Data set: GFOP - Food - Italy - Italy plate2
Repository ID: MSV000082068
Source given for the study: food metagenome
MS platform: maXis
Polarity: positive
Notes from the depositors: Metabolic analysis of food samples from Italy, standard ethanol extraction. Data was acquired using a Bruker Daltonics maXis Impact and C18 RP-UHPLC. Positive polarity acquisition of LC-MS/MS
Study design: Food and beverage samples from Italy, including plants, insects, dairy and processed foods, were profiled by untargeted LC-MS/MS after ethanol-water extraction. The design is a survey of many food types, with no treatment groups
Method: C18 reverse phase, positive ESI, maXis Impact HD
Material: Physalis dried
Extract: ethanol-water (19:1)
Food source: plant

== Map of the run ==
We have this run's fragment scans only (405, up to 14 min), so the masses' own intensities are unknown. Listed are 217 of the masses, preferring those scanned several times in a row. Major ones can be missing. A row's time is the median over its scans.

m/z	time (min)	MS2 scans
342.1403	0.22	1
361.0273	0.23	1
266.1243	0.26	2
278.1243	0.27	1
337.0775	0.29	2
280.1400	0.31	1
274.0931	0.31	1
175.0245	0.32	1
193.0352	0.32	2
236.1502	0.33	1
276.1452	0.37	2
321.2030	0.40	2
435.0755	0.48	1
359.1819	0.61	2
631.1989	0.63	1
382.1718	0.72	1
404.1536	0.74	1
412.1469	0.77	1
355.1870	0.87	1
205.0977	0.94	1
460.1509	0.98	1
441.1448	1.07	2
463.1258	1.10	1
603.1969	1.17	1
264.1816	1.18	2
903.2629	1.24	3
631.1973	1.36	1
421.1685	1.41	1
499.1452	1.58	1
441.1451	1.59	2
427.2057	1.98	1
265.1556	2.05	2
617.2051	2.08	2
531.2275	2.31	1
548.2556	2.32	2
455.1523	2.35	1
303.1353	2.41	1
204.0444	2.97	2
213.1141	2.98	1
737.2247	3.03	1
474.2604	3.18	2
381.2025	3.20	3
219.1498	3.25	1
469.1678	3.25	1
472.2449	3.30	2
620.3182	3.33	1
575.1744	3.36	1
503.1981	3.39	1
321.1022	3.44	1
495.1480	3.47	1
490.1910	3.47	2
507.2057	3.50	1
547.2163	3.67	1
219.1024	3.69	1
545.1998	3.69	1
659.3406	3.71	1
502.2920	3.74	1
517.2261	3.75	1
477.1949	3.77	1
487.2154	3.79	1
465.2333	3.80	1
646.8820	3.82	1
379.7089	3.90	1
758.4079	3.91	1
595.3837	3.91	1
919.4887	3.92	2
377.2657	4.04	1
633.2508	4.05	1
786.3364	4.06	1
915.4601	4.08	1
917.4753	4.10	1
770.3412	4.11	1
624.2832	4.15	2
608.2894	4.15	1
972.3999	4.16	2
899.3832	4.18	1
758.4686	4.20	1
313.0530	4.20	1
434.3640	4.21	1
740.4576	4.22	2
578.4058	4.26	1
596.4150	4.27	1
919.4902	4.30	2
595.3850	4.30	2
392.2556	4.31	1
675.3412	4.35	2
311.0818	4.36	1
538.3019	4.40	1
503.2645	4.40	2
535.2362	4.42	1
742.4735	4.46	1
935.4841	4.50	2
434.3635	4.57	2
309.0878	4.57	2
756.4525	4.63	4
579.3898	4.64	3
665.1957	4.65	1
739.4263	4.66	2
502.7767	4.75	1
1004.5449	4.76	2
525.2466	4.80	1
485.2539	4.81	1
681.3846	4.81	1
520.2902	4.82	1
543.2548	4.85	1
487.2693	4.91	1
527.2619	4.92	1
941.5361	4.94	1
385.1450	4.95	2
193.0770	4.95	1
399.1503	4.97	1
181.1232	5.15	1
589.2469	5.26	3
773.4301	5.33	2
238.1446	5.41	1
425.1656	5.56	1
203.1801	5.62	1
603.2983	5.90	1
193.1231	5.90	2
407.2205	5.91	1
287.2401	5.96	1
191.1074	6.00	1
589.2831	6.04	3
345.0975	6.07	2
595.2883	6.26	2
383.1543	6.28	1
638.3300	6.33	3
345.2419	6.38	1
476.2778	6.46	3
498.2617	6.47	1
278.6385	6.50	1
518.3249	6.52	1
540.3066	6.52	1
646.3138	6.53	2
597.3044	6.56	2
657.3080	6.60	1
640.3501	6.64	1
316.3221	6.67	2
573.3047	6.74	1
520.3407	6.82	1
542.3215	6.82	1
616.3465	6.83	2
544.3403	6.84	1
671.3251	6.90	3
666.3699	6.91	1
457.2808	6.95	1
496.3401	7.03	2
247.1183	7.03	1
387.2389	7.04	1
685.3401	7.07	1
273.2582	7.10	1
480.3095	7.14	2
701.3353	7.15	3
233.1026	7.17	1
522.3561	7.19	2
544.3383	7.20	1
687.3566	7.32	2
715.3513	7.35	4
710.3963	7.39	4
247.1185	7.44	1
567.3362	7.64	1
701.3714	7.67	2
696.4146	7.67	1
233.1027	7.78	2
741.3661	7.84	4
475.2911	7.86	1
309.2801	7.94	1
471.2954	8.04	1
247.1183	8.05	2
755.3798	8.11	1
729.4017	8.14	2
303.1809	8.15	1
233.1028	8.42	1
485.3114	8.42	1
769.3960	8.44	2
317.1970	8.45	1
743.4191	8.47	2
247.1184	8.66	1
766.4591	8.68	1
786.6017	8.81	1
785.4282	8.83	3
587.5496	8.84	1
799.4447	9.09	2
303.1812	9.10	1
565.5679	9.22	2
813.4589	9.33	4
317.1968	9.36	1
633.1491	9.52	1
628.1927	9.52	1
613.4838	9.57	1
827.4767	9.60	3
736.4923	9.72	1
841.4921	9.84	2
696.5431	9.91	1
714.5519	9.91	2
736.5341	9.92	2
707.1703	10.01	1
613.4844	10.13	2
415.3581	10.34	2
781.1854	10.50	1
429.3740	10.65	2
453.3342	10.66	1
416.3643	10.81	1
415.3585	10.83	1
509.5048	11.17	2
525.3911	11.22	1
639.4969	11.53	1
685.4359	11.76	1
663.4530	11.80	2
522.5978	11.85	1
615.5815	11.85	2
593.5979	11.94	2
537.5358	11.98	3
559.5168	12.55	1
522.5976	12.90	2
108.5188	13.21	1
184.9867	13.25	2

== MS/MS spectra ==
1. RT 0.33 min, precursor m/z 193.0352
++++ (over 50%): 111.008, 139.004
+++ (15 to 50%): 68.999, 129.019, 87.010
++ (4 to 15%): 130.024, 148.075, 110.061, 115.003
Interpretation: C6H8O7, seen as [M+H]+. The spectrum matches Citric acid, O=C(O)CC(O)(CC(=O)O)C(=O)O (MSI level 2). Belongs to Organic acids and derivatives / Carboxylic acids and derivatives.
Assigned peaks: 111.008 C5H3O3+; 115.003 C4H3O4+ (loss of C2H6O3); 129.019 C5H5O4+ (loss of CH2O2 + H2O)

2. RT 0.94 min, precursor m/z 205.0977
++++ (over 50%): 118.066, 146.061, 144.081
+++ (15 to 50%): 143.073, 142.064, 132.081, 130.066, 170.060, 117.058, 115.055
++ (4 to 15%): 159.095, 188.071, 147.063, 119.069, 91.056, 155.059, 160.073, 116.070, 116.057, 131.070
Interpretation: Neutral formula C11H12N2O2 ([M+H]+); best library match Tryptophan, SMILES NC(Cc1c[nH]c2ccccc12)C(=O)O. A positional isomer or stereoisomer could give the same spectrum. Compound class: Organoheterocyclic compounds / Indoles and derivatives.
Assigned peaks: 115.055 C9H7+ (loss of C2H6N2O2); 117.058 C8H7N+•; 118.066 C8H8N+ (*c1c[nH]c2ccccc12); 130.066 C9H8N+ indolylmethyl (quinolinium); 132.081 C9H10N+ (*Cc1c[nH]c2ccccc12); 143.073 C10H9N+•; 144.081 C10H10N+ (loss of CH3NO2); 146.061 C9H8NO+ (loss of C2H5NO); 170.060 C11H8NO+ (loss of H2O + NH3); 188.071 C11H10NO2+ (loss of NH3)

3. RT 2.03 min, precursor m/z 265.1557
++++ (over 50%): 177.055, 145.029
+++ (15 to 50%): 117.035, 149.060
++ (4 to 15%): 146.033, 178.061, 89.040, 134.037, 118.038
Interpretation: Feruloylputrescine, C14H20N2O3, [M+H]+, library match (level 2). SMILES COc1cc(C=CC(=O)NCCCCN)ccc1O. Compound class: Phenylpropanoids and polyketides > Cinnamic acids and derivatives.
Assigned peaks: 117.035 C8H5O+; 145.029 C9H5O2+; 149.060 C9H9O2+ (*C=Cc1ccc(O)c(OC)c1); 177.055 C10H9O3+ feruloyl acylium

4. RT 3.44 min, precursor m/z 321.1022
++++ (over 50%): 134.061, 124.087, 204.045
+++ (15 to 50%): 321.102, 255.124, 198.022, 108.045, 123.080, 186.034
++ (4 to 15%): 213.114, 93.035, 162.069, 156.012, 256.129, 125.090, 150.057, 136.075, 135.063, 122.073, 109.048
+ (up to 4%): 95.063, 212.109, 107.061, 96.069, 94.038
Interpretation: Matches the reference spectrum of N4-Acetylsulfamethazine. Formula C14H16N4O3S, ion [M+H]+, structure CC(=O)Nc1ccc(S(=O)(=O)Nc2nc(C)cc(C)n2)cc1. Regioisomers cannot be ruled out by MS2. Class: Benzene and substituted derivatives.
Assigned peaks: 108.045 C6H6NO+; 122.073 C6H8N3+ (*Nc1nc(C)cc(C)n1); 123.080 C6H9N3+•; 124.087 C6H10N3+ (*Nc1nc(C)cc(C)n1); 134.061 C8H8NO+ (*c1ccc(NC(C)=O)cc1); 150.057 C8H8NO2+; 156.012 C6H6NO2S+; 186.034 C6H8N3O2S+ (*S(=O)(=O)Nc1nc(C)cc(C)n1); 198.022 C8H8NO3S+ (*S(=O)(=O)c1ccc(NC(C)=O)cc1); 204.045 C6H10N3O3S+; 213.114 C12H13N4+; 321.102 C14H17N4O3S+ precursor

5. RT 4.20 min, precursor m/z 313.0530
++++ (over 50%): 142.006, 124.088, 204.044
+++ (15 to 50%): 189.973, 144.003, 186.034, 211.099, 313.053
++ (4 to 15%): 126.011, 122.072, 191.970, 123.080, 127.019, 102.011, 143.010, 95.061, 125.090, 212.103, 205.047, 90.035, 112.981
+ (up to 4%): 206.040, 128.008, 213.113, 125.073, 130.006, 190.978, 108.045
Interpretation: Tentatively Cc1cc(C)nc(NS(=O)(=O)c2ccc(N)c(Cl)c2)n1 (C12H13ClN4O2S, [M+H]+). Class: Benzene and substituted derivatives.
Assigned peaks: 90.035 C6H4N+; 95.061 C5H7N2+; 102.011 C4H5ClN+; 112.981 C3HN2OS+; 122.072 C6H8N3+; 123.080 C6H9N3+•; 124.088 C6H10N3+; 126.011 C6H5ClN+; 142.006 C6H5ClNO+; 189.973 C6H5ClNO2S+; 211.099 C12H11N4+; 313.053 C12H14ClN4O2S+ precursor
Candidates for C12H13ClN4O2S [M+H]+, with the chance of each: Cc1cc(C)nc(NS(=O)(=O)c2ccc(N)c(Cl)c2)n1 (65%); Cc1cc(C)nc(NS(=O)(=O)c2ccc(N)cc2Cl)n1 (5%); other (30%)

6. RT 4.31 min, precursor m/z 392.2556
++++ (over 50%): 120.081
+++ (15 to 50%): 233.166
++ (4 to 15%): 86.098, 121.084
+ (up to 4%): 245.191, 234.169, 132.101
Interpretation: [M+H]+ of C21H33N3O4; a weak lead is Phe-Leu-Ile, CCC(C)C(NC(=O)C(CC(C)C)NC(=O)C(N)Cc1ccccc1)C(=O)O or something close to it. Class: Polypeptides.
Assigned peaks: 86.098 C5H12N+; 120.081 C8H10N+; 233.166 C14H21N2O+

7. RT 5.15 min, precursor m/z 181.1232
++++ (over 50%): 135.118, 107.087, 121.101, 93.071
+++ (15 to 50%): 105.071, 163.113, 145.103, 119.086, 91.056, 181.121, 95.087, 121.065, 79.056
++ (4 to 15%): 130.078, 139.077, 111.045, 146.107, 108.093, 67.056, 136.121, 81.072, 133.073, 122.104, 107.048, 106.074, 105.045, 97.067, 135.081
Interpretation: [M+H]+ of C11H16O2, probably Dihydroactinidiolide, CC1(C)CCCC2(C)OC(=O)C=C12. Class: Benzofurans.
Assigned peaks: 93.071 C7H9+ (loss of C4H8O2); 105.071 C8H9+ (loss of C3H8O2); 107.087 C8H11+ (loss of C3H6O2); 111.045 C6H7O2+ (loss of C5H10); 119.086 C9H11+ (loss of C2H6O2); 121.065 C8H9O+ (loss of C3H8O); 121.101 C9H13+ (loss of C2H4O2); 130.078 C10H10+•; 135.081 C9H11O+ (loss of C2H6O); 135.118 C10H15+ (loss of CH2O2); 139.077 C8H11O2+ (loss of C3H6); 145.103 C11H13+ (loss of 2 H2O); 163.113 C11H15O+ (loss of H2O); 181.121 C11H17O2+ precursor
Candidates for C11H16O2 [M+H]+, with the chance of each: Dihydroactinidiolide, CC1(C)CCCC2(C)OC(=O)C=C12 (80%); other (20%)

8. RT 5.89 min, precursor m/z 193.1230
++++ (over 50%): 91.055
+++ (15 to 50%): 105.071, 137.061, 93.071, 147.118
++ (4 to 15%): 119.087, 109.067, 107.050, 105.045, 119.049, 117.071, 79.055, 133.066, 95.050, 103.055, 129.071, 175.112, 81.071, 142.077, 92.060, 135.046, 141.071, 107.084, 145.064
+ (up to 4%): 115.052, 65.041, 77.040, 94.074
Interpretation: Tentatively Senkyunolide A, CCCCC1OC(=O)C2=C1CCC=C2 (C12H16O2, [M+H]+).
Assigned peaks: 79.055 C6H7+; 81.071 C6H9+; 91.055 C7H7+; 93.071 C7H9+; 95.050 C6H7O+ (loss of C6H10O); 103.055 C8H7+ (loss of C4H10O2); 105.071 C8H9+ (loss of C4H8O2); 107.050 C7H7O+ (loss of C5H10O); 117.071 C9H9+ (loss of C3H8O2); 119.049 C8H7O+ (loss of C4H10O); 119.087 C9H11+ (loss of C3H6O2); 129.071 C10H9+; 133.066 C9H9O+ (loss of C3H8O); 135.046 C8H7O2+ (loss of C4H10); 137.061 C8H9O2+ (loss of C4H8); 141.071 C11H9+; 147.118 C11H15+ (loss of CH2O2); 175.112 C12H15O+ (loss of H2O)
Candidates for C12H16O2 [M+H]+, with the chance of each: Senkyunolide A, CCCCC1OC(=O)C2=C1CCC=C2 (57%); 3-butan-2-yl-4,5-dihydro-3H-2-benzofuran-1-one, CCC(C)C1OC(=O)C2=C1CCC=C2 (5%); other (38%)

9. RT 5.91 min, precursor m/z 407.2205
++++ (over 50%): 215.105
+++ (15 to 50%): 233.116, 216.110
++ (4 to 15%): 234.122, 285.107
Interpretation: Elutes with scan 8, and together they fit one molecule, C12H16O2, as [M+H]+ there and [2M+Na]+ here. Tentatively Senkyunolide A, CCCCC1OC(=O)C2=C1CCC=C2 (C12H16O2, [2M+Na]+). Another ion of the same compound would help confirm this.
Assigned peaks: 215.105 C12H16NaO2+; 233.116 C12H18NaO3+

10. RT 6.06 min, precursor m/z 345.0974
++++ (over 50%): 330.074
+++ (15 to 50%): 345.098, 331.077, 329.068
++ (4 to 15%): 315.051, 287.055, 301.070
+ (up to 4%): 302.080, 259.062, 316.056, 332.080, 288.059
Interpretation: Tentatively Pachypodol, COc1cc(O)c2c(=O)c(OC)c(-c3ccc(O)c(OC)c3)oc2c1 (C18H16O7, [M+H]+). Class: Flavonoids.
Assigned peaks: 287.055 C15H11O6+ (loss of C3H6O); 315.051 C16H11O7+ (loss of C2H6); 329.068 C17H13O7+ (loss of CH4); 330.074 C17H14O7+•; 345.098 C18H17O7+ precursor
Candidates for C18H16O7 [M+H]+, with the chance of each: Pachypodol, COc1cc(O)c2c(=O)c(OC)c(-c3ccc(O)c(OC)c3)oc2c1 (50%); Ayanin, COc1cc(O)c2c(=O)c(OC)c(-c3ccc(OC)c(O)c3)oc2c1 (11%); other (39%)

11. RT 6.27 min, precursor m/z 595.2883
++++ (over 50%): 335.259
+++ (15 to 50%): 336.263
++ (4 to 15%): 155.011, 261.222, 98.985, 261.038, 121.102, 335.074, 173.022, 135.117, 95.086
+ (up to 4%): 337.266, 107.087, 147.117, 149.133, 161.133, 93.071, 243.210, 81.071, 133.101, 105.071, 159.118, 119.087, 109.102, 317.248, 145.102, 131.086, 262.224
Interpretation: Probably LPI 18:3, C27H47O12P, as [M+H]+.
Assigned peaks: 95.086 C7H11+; 98.985 H4O4P+; 121.102 C9H13+; 135.117 C10H15+; 155.011 C3H8O5P+; 173.022 C3H10O6P+; 261.038 C6H14O9P+; 261.222 C18H29O+; 335.259 C21H35O3+

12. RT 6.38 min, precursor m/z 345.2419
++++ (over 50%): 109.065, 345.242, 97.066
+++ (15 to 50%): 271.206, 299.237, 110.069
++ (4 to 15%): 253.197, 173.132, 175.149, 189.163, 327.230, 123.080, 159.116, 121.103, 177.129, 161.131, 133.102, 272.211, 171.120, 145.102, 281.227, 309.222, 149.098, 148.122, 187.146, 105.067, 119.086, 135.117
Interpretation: Tentative: Testosterone propionate (C22H32O3, [M+H]+), CCC(=O)OC1CCC2C3CC=C4CC(=O)CCC4(C)C3CCC12C, or a close isomer.
Assigned peaks: 97.066 C6H9O+; 109.065 C7H9O+; 119.086 C9H11+; 121.103 C9H13+; 133.102 C10H13+; 135.117 C10H15+; 145.102 C11H13+; 149.098 C10H13O+; 175.149 C13H19+; 177.129 C12H17O+; 253.197 C19H25+ (loss of C3H8O3); 271.206 C19H27O+ (loss of C3H6O2); 345.242 C22H33O3+ precursor

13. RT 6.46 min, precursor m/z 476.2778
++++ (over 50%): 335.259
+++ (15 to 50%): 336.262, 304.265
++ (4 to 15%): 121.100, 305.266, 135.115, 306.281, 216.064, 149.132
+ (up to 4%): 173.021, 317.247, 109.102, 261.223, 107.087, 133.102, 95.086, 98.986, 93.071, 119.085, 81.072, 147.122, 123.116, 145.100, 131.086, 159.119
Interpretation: Lipid: LPE 18:3 (C23H42NO7P, [M+H]+).
Assigned peaks: 216.064 C5H15NO6P+; 304.265 C20H34NO+; 306.281 C20H36NO+; 335.259 C21H35O3+

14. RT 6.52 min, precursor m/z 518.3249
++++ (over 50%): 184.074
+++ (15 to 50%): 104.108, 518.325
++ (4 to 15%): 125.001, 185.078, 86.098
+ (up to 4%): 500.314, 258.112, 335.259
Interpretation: Fragments are those of a lysophosphatidylcholine. Mass fits LPC 18:3, C26H48NO7P, as [M+H]+. Double-bond position and branching are not determined.
Assigned peaks: 86.098 C5H12N+; 104.108 C5H14NO+; 125.001 C2H6O4P+; 184.074 C5H15NO4P+; 518.325 C26H49NO7P+ precursor

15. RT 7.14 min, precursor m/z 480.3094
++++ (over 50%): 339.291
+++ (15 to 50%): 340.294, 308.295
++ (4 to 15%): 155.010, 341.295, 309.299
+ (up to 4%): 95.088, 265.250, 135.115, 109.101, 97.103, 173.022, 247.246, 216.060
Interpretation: Fragments are those of a lysophosphatidylethanolamine. Mass fits LPE 18:1, C23H46NO7P, as [M+H]+. Double-bond position and branching are not determined.
Assigned peaks: 155.010 C3H8O5P+; 308.295 C20H38NO+; 339.291 C21H39O3+

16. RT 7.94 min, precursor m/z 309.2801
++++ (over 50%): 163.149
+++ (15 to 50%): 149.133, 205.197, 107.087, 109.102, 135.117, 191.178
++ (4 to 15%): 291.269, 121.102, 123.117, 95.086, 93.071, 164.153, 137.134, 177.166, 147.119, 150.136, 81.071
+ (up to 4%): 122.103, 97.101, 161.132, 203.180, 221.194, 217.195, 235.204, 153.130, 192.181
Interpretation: Tentatively Sclareol, C=CC(C)(O)CCC1C(C)(O)CCC2C(C)(C)CCCC21C (C20H36O2, [M+H]+). Class: Prenol lipids.
Assigned peaks: 81.071 C6H9+; 93.071 C7H9+; 95.086 C7H11+; 107.087 C8H11+; 109.102 C8H13+; 121.102 C9H13+; 123.117 C9H15+; 135.117 C10H15+; 137.134 C10H17+; 147.119 C11H15+; 149.133 C11H17+; 163.149 C12H19+; 177.166 C13H21+; 205.197 C15H25+; 291.269 C20H35O+ (loss of H2O)
Candidates for C20H36O2 [M+H]+, with the chance of each: Sclareol, C=CC(C)(O)CCC1C(C)(O)CCC2C(C)(C)CCCC21C (57%); CC1(CCO)CCC2C(C)(CCC3C(C)(C)CCCC32C)O1 (4%); CC(O)C1(C)CCC2C(C)(CCC3C(C)(C)CCCC32C)O1 (in silico) (4%); other (35%)

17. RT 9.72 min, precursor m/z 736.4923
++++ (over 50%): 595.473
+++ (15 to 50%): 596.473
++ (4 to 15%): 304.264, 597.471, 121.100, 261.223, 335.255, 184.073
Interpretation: Lipid: PE 36:6 (C41H70NO8P, [M+H]+).
Assigned peaks: 261.223 C18H29O+; 304.264 C20H34NO+; 596.473 C38H62NO4+

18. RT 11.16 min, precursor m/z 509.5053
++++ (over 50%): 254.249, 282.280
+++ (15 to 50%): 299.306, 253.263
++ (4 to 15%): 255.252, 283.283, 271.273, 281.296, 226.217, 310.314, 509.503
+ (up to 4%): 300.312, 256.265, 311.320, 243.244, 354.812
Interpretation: [M+H]+ of C32H64N2O2; a weak lead is N-[2-(tetradecanoylamino)ethyl]hexadecanamide, CCCCCCCCCCCCCCCC(=O)NCCNC(=O)CCCCCCCCCCCCC or something close to it. Class: Fatty Acyls.
Assigned peaks: 226.217 C14H28NO+; 254.249 C16H32NO+; 281.296 C18H37N2+; 282.280 C18H36NO+; 299.306 C18H39N2O+; 310.314 C20H40NO+; 509.503 C32H65N2O2+ precursor

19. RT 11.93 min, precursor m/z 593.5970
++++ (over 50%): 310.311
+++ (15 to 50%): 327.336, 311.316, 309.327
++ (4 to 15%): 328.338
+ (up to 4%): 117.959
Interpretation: [M+H]+ of C38H76N2O2; probably CCCCCCCCCCCCCCCCCC(=O)NCCNC(=O)CCCCCCCCCCCCCCCCC or a near isomer. Class: Fatty Acyls.
Assigned peaks: 309.327 C20H41N2+; 310.311 C20H40NO+

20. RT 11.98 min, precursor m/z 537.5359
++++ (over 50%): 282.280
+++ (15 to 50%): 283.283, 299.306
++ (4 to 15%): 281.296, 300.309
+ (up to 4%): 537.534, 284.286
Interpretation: [M+H]+ of C34H68N2O2; a weak lead is N-[2-(hexadecanoylamino)ethyl]hexadecanamide, CCCCCCCCCCCCCCCC(=O)NCCNC(=O)CCCCCCCCCCCCCCC or something close to it. Class: Fatty Acyls.
Assigned peaks: 281.296 C18H37N2+; 282.280 C18H36NO+; 299.306 C18H39N2O+; 537.534 C34H69N2O2+ precursor

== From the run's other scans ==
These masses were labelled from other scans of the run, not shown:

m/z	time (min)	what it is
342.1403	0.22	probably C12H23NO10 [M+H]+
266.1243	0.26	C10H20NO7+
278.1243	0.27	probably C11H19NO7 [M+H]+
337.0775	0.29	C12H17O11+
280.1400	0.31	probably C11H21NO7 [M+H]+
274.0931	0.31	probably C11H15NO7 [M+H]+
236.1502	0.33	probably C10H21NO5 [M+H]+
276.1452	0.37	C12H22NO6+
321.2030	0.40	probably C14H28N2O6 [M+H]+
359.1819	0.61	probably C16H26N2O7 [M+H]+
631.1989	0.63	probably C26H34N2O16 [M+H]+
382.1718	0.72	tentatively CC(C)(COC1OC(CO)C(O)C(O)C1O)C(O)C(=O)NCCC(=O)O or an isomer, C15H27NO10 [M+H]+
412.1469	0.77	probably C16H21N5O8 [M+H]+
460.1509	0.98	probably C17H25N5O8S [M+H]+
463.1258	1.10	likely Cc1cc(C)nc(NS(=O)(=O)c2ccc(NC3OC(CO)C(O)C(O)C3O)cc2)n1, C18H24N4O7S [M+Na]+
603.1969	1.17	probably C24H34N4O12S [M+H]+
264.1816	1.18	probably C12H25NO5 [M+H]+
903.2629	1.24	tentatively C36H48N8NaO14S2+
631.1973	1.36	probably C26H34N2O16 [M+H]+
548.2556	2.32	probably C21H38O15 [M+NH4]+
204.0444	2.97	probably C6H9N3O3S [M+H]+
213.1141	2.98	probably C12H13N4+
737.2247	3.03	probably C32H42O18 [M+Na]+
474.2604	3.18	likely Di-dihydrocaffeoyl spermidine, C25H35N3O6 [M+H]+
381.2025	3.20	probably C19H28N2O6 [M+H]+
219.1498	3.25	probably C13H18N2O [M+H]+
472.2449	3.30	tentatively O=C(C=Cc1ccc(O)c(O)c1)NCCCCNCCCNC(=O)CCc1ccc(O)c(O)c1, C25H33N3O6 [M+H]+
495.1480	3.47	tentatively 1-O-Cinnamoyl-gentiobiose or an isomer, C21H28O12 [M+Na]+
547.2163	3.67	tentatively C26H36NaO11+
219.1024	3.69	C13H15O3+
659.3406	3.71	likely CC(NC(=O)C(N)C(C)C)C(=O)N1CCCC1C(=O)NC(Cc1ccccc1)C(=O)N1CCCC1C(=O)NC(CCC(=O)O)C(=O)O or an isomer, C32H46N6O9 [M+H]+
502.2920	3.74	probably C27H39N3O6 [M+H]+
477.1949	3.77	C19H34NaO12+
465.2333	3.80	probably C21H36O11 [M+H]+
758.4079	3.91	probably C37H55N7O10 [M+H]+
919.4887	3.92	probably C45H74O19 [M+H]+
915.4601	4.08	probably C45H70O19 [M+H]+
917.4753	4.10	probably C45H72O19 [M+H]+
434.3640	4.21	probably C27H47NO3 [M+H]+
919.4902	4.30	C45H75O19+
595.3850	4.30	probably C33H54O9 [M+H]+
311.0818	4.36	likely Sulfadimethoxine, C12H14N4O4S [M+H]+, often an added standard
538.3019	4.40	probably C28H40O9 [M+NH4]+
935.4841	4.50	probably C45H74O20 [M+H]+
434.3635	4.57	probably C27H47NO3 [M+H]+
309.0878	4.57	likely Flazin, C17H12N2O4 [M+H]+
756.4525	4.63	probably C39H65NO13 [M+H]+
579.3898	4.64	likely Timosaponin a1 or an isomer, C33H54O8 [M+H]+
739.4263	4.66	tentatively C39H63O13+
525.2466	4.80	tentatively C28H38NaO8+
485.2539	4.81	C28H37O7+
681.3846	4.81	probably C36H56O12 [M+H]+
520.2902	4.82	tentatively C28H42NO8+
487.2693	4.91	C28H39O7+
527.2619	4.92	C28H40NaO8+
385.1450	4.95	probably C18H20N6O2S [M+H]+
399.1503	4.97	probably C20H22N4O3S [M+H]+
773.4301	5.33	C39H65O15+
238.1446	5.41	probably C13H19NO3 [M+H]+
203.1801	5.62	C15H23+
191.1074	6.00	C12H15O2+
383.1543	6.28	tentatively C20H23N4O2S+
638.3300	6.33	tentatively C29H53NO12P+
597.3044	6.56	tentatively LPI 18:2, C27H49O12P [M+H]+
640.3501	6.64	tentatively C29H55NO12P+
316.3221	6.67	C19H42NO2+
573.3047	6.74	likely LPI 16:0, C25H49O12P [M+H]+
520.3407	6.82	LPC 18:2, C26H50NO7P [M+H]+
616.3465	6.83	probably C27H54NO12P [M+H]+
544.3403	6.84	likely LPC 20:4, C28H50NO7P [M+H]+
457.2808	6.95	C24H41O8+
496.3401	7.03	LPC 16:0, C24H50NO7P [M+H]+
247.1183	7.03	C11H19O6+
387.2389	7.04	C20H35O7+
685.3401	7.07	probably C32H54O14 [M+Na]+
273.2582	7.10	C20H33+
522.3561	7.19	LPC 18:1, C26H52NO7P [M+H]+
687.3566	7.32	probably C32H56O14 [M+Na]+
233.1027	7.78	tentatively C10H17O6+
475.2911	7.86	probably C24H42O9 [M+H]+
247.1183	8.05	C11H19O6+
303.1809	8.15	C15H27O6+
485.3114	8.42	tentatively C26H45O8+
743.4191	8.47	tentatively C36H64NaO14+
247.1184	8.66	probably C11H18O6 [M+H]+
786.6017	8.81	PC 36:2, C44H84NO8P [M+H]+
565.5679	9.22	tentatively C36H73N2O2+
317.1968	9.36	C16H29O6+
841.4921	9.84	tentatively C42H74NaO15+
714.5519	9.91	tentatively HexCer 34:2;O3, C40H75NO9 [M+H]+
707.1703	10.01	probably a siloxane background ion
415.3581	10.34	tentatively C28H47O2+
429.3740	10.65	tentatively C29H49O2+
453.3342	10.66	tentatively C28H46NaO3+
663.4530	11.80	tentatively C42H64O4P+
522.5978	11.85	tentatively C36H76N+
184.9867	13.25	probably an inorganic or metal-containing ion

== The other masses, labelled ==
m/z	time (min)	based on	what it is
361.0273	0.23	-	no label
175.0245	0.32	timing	probably [M+H-H2O]+ of the molecule that gives 193.0352 (putatively Citric acid)
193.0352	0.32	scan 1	putatively Citric acid, C6H8O7 [M+H]+
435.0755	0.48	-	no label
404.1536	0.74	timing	probably [M+Na]+ of the molecule that gives 382.1718 (C15H27NO10)
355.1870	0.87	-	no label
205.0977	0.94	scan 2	putatively Tryptophan, C11H12N2O2 [M+H]+
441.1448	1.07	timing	probably [M+H]+ of the molecule that gives 463.1258 (C18H24N4O7S)
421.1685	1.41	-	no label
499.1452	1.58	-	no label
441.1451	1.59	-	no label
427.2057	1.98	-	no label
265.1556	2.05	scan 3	putatively Feruloylputrescine, C14H20N2O3 [M+H]+
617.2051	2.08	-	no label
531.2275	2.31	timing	probably [M+H]+ of the molecule that gives 548.2556 (C21H38O15)
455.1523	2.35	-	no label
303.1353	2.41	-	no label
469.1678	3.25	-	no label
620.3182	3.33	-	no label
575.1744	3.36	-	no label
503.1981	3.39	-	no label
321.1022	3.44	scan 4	putatively N4-Acetylsulfamethazine, C14H16N4O3S [M+H]+
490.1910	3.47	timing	probably [M+NH4]+ of the molecule that gives 495.1480 (tentatively 1-O-Cinnamoyl-gentiobiose or an isomer)
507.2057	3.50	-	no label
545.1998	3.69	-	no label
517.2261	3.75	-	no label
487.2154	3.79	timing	probably [M+Na]+ of the molecule that gives 465.2333 (C21H36O11)
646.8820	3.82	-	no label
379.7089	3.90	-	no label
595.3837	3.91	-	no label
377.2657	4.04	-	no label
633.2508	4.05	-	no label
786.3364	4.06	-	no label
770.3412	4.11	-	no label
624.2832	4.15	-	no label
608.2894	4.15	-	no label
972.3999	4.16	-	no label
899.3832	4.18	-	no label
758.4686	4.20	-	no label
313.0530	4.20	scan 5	tentatively Cc1cc(C)nc(NS(=O)(=O)c2ccc(N)c(Cl)c2)n1, C12H13ClN4O2S [M+H]+, often an added standard
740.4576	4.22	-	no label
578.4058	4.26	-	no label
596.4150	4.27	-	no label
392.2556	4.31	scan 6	tentatively Phe-Leu-Ile or an isomer, C21H33N3O4 [M+H]+
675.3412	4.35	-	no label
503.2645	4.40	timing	probably [M+H-H2O]+ of the molecule that gives 538.3019 (C28H40O9)
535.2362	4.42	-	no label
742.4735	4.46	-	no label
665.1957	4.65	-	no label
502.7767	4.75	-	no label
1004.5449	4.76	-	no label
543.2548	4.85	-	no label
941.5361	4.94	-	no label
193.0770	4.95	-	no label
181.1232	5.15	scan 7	likely Dihydroactinidiolide, C11H16O2 [M+H]+
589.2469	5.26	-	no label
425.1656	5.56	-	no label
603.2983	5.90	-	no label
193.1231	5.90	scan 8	tentatively Senkyunolide A, C12H16O2 [M+H]+
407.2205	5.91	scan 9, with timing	probably [2M+Na]+ of the molecule that gives 193.1231 (tentatively Senkyunolide A)
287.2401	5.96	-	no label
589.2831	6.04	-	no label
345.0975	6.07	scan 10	tentatively Pachypodol, C18H16O7 [M+H]+
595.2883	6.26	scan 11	likely LPI 18:3, C27H47O12P [M+H]+
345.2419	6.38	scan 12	tentatively Testosterone propionate or an isomer, C22H32O3 [M+H]+
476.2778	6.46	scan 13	LPE 18:3, C23H42NO7P [M+H]+
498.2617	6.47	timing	probably [M+Na]+ of the molecule that gives 476.2778 (LPE 18:3)
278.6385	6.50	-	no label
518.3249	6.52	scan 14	LPC 18:3, C26H48NO7P [M+H]+
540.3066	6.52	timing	probably [M+Na]+ of the molecule that gives 518.3249 (LPC 18:3)
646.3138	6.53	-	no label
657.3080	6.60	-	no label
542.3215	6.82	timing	probably [M+Na]+ of the molecule that gives 520.3407 (LPC 18:2)
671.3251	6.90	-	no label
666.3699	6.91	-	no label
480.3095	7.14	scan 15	LPE 18:1, C23H46NO7P [M+H]+
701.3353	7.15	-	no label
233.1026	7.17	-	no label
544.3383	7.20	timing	probably [M+Na]+ of the molecule that gives 522.3561 (LPC 18:1)
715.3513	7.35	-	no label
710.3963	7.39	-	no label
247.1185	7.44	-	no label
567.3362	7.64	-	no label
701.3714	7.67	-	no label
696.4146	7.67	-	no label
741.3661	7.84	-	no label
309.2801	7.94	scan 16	tentatively Sclareol, C20H36O2 [M+H]+
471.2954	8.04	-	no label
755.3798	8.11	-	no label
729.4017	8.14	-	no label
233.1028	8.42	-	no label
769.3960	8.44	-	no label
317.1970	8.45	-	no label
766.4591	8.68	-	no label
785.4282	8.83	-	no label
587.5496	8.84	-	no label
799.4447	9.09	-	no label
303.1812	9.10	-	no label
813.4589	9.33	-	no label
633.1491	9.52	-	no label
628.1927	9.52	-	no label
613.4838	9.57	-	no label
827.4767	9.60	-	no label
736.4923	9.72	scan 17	PE 36:6, C41H70NO8P [M+H]+
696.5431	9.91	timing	probably [M+H-H2O]+ of the molecule that gives 714.5519 (tentatively HexCer 34:2;O3)
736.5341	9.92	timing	probably [M+Na]+ of the molecule that gives 714.5519 (tentatively HexCer 34:2;O3)
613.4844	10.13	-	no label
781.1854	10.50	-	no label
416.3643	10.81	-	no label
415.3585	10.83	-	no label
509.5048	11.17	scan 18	tentatively N-[2-(tetradecanoylamino)ethyl]hexadecanamide or an isomer, C32H64N2O2 [M+H]+, usually a lab contaminant
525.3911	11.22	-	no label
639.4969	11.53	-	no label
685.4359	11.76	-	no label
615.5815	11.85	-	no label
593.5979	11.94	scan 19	likely CCCCCCCCCCCCCCCCCC(=O)NCCNC(=O)CCCCCCCCCCCCCCCCC or an isomer, C38H76N2O2 [M+H]+, usually a lab contaminant
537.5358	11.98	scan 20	tentatively N-[2-(hexadecanoylamino)ethyl]hexadecanamide or an isomer, C34H68N2O2 [M+H]+, usually a lab contaminant
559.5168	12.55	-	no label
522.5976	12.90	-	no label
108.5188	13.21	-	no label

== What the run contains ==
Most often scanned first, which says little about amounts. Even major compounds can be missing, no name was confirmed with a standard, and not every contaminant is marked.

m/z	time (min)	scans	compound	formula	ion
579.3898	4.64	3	likely Timosaponin a1 or an isomer	C33H54O8	[M+H]+
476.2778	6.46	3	LPE 18:3	C23H42NO7P	[M+H]+
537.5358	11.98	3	tentatively N-[2-(hexadecanoylamino)ethyl]hexadecanamide or an isomer, usually a lab contaminant	C34H68N2O2	[M+H]+
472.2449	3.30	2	tentatively O=C(C=Cc1ccc(O)c(O)c1)NCCCCNCCCNC(=O)CCc1ccc(O)c(O)c1	C25H33N3O6	[M+H]+
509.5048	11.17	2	tentatively N-[2-(tetradecanoylamino)ethyl]hexadecanamide or an isomer, usually a lab contaminant	C32H64N2O2	[M+H]+
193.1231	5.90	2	tentatively Senkyunolide A	C12H16O2	[M+H]+
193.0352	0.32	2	putatively Citric acid	C6H8O7	[M+H]+
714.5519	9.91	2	tentatively HexCer 34:2;O3	C40H75NO9	[M+H]+
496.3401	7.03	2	LPC 16:0	C24H50NO7P	[M+H]+
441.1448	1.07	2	likely Cc1cc(C)nc(NS(=O)(=O)c2ccc(NC3OC(CO)C(O)C(O)C3O)cc2)n1	C18H24N4O7S	probably [M+H]+
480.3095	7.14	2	LPE 18:1	C23H46NO7P	[M+H]+
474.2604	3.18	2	likely Di-dihydrocaffeoyl spermidine	C25H35N3O6	[M+H]+
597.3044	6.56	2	tentatively LPI 18:2	C27H49O12P	[M+H]+
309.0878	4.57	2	likely Flazin	C17H12N2O4	[M+H]+
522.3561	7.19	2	LPC 18:1	C26H52NO7P	[M+H]+
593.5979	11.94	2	likely CCCCCCCCCCCCCCCCCC(=O)NCCNC(=O)CCCCCCCCCCCCCCCCC or an isomer, usually a lab contaminant	C38H76N2O2	[M+H]+
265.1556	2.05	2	putatively Feruloylputrescine	C14H20N2O3	[M+H]+
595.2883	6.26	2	likely LPI 18:3	C27H47O12P	[M+H]+
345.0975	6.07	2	tentatively Pachypodol	C18H16O7	[M+H]+
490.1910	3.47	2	tentatively 1-O-Cinnamoyl-gentiobiose or an isomer	C21H28O12	probably [M+NH4]+
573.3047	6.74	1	likely LPI 16:0	C25H49O12P	[M+H]+
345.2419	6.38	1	tentatively Testosterone propionate or an isomer	C22H32O3	[M+H]+
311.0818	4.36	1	likely Sulfadimethoxine, often an added standard	C12H14N4O4S	[M+H]+
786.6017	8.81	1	PC 36:2	C44H84NO8P	[M+H]+
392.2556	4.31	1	tentatively Phe-Leu-Ile or an isomer	C21H33N3O4	[M+H]+
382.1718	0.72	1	tentatively CC(C)(COC1OC(CO)C(O)C(O)C1O)C(O)C(=O)NCCC(=O)O or an isomer	C15H27NO10	[M+H]+
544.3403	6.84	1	likely LPC 20:4	C28H50NO7P	[M+H]+
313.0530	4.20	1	tentatively Cc1cc(C)nc(NS(=O)(=O)c2ccc(N)c(Cl)c2)n1, often an added standard	C12H13ClN4O2S	[M+H]+
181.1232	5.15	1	likely Dihydroactinidiolide	C11H16O2	[M+H]+
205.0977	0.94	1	putatively Tryptophan	C11H12N2O2	[M+H]+
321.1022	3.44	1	putatively N4-Acetylsulfamethazine	C14H16N4O3S	[M+H]+
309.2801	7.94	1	tentatively Sclareol	C20H36O2	[M+H]+
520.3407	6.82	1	LPC 18:2	C26H50NO7P	[M+H]+
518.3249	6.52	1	LPC 18:3	C26H48NO7P	[M+H]+
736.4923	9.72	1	PE 36:6	C41H70NO8P	[M+H]+
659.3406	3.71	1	likely CC(NC(=O)C(N)C(C)C)C(=O)N1CCCC1C(=O)NC(Cc1ccccc1)C(=O)N1CCCC1C(=O)NC(CCC(=O)O)C(=O)O or an isomer	C32H46N6O9	[M+H]+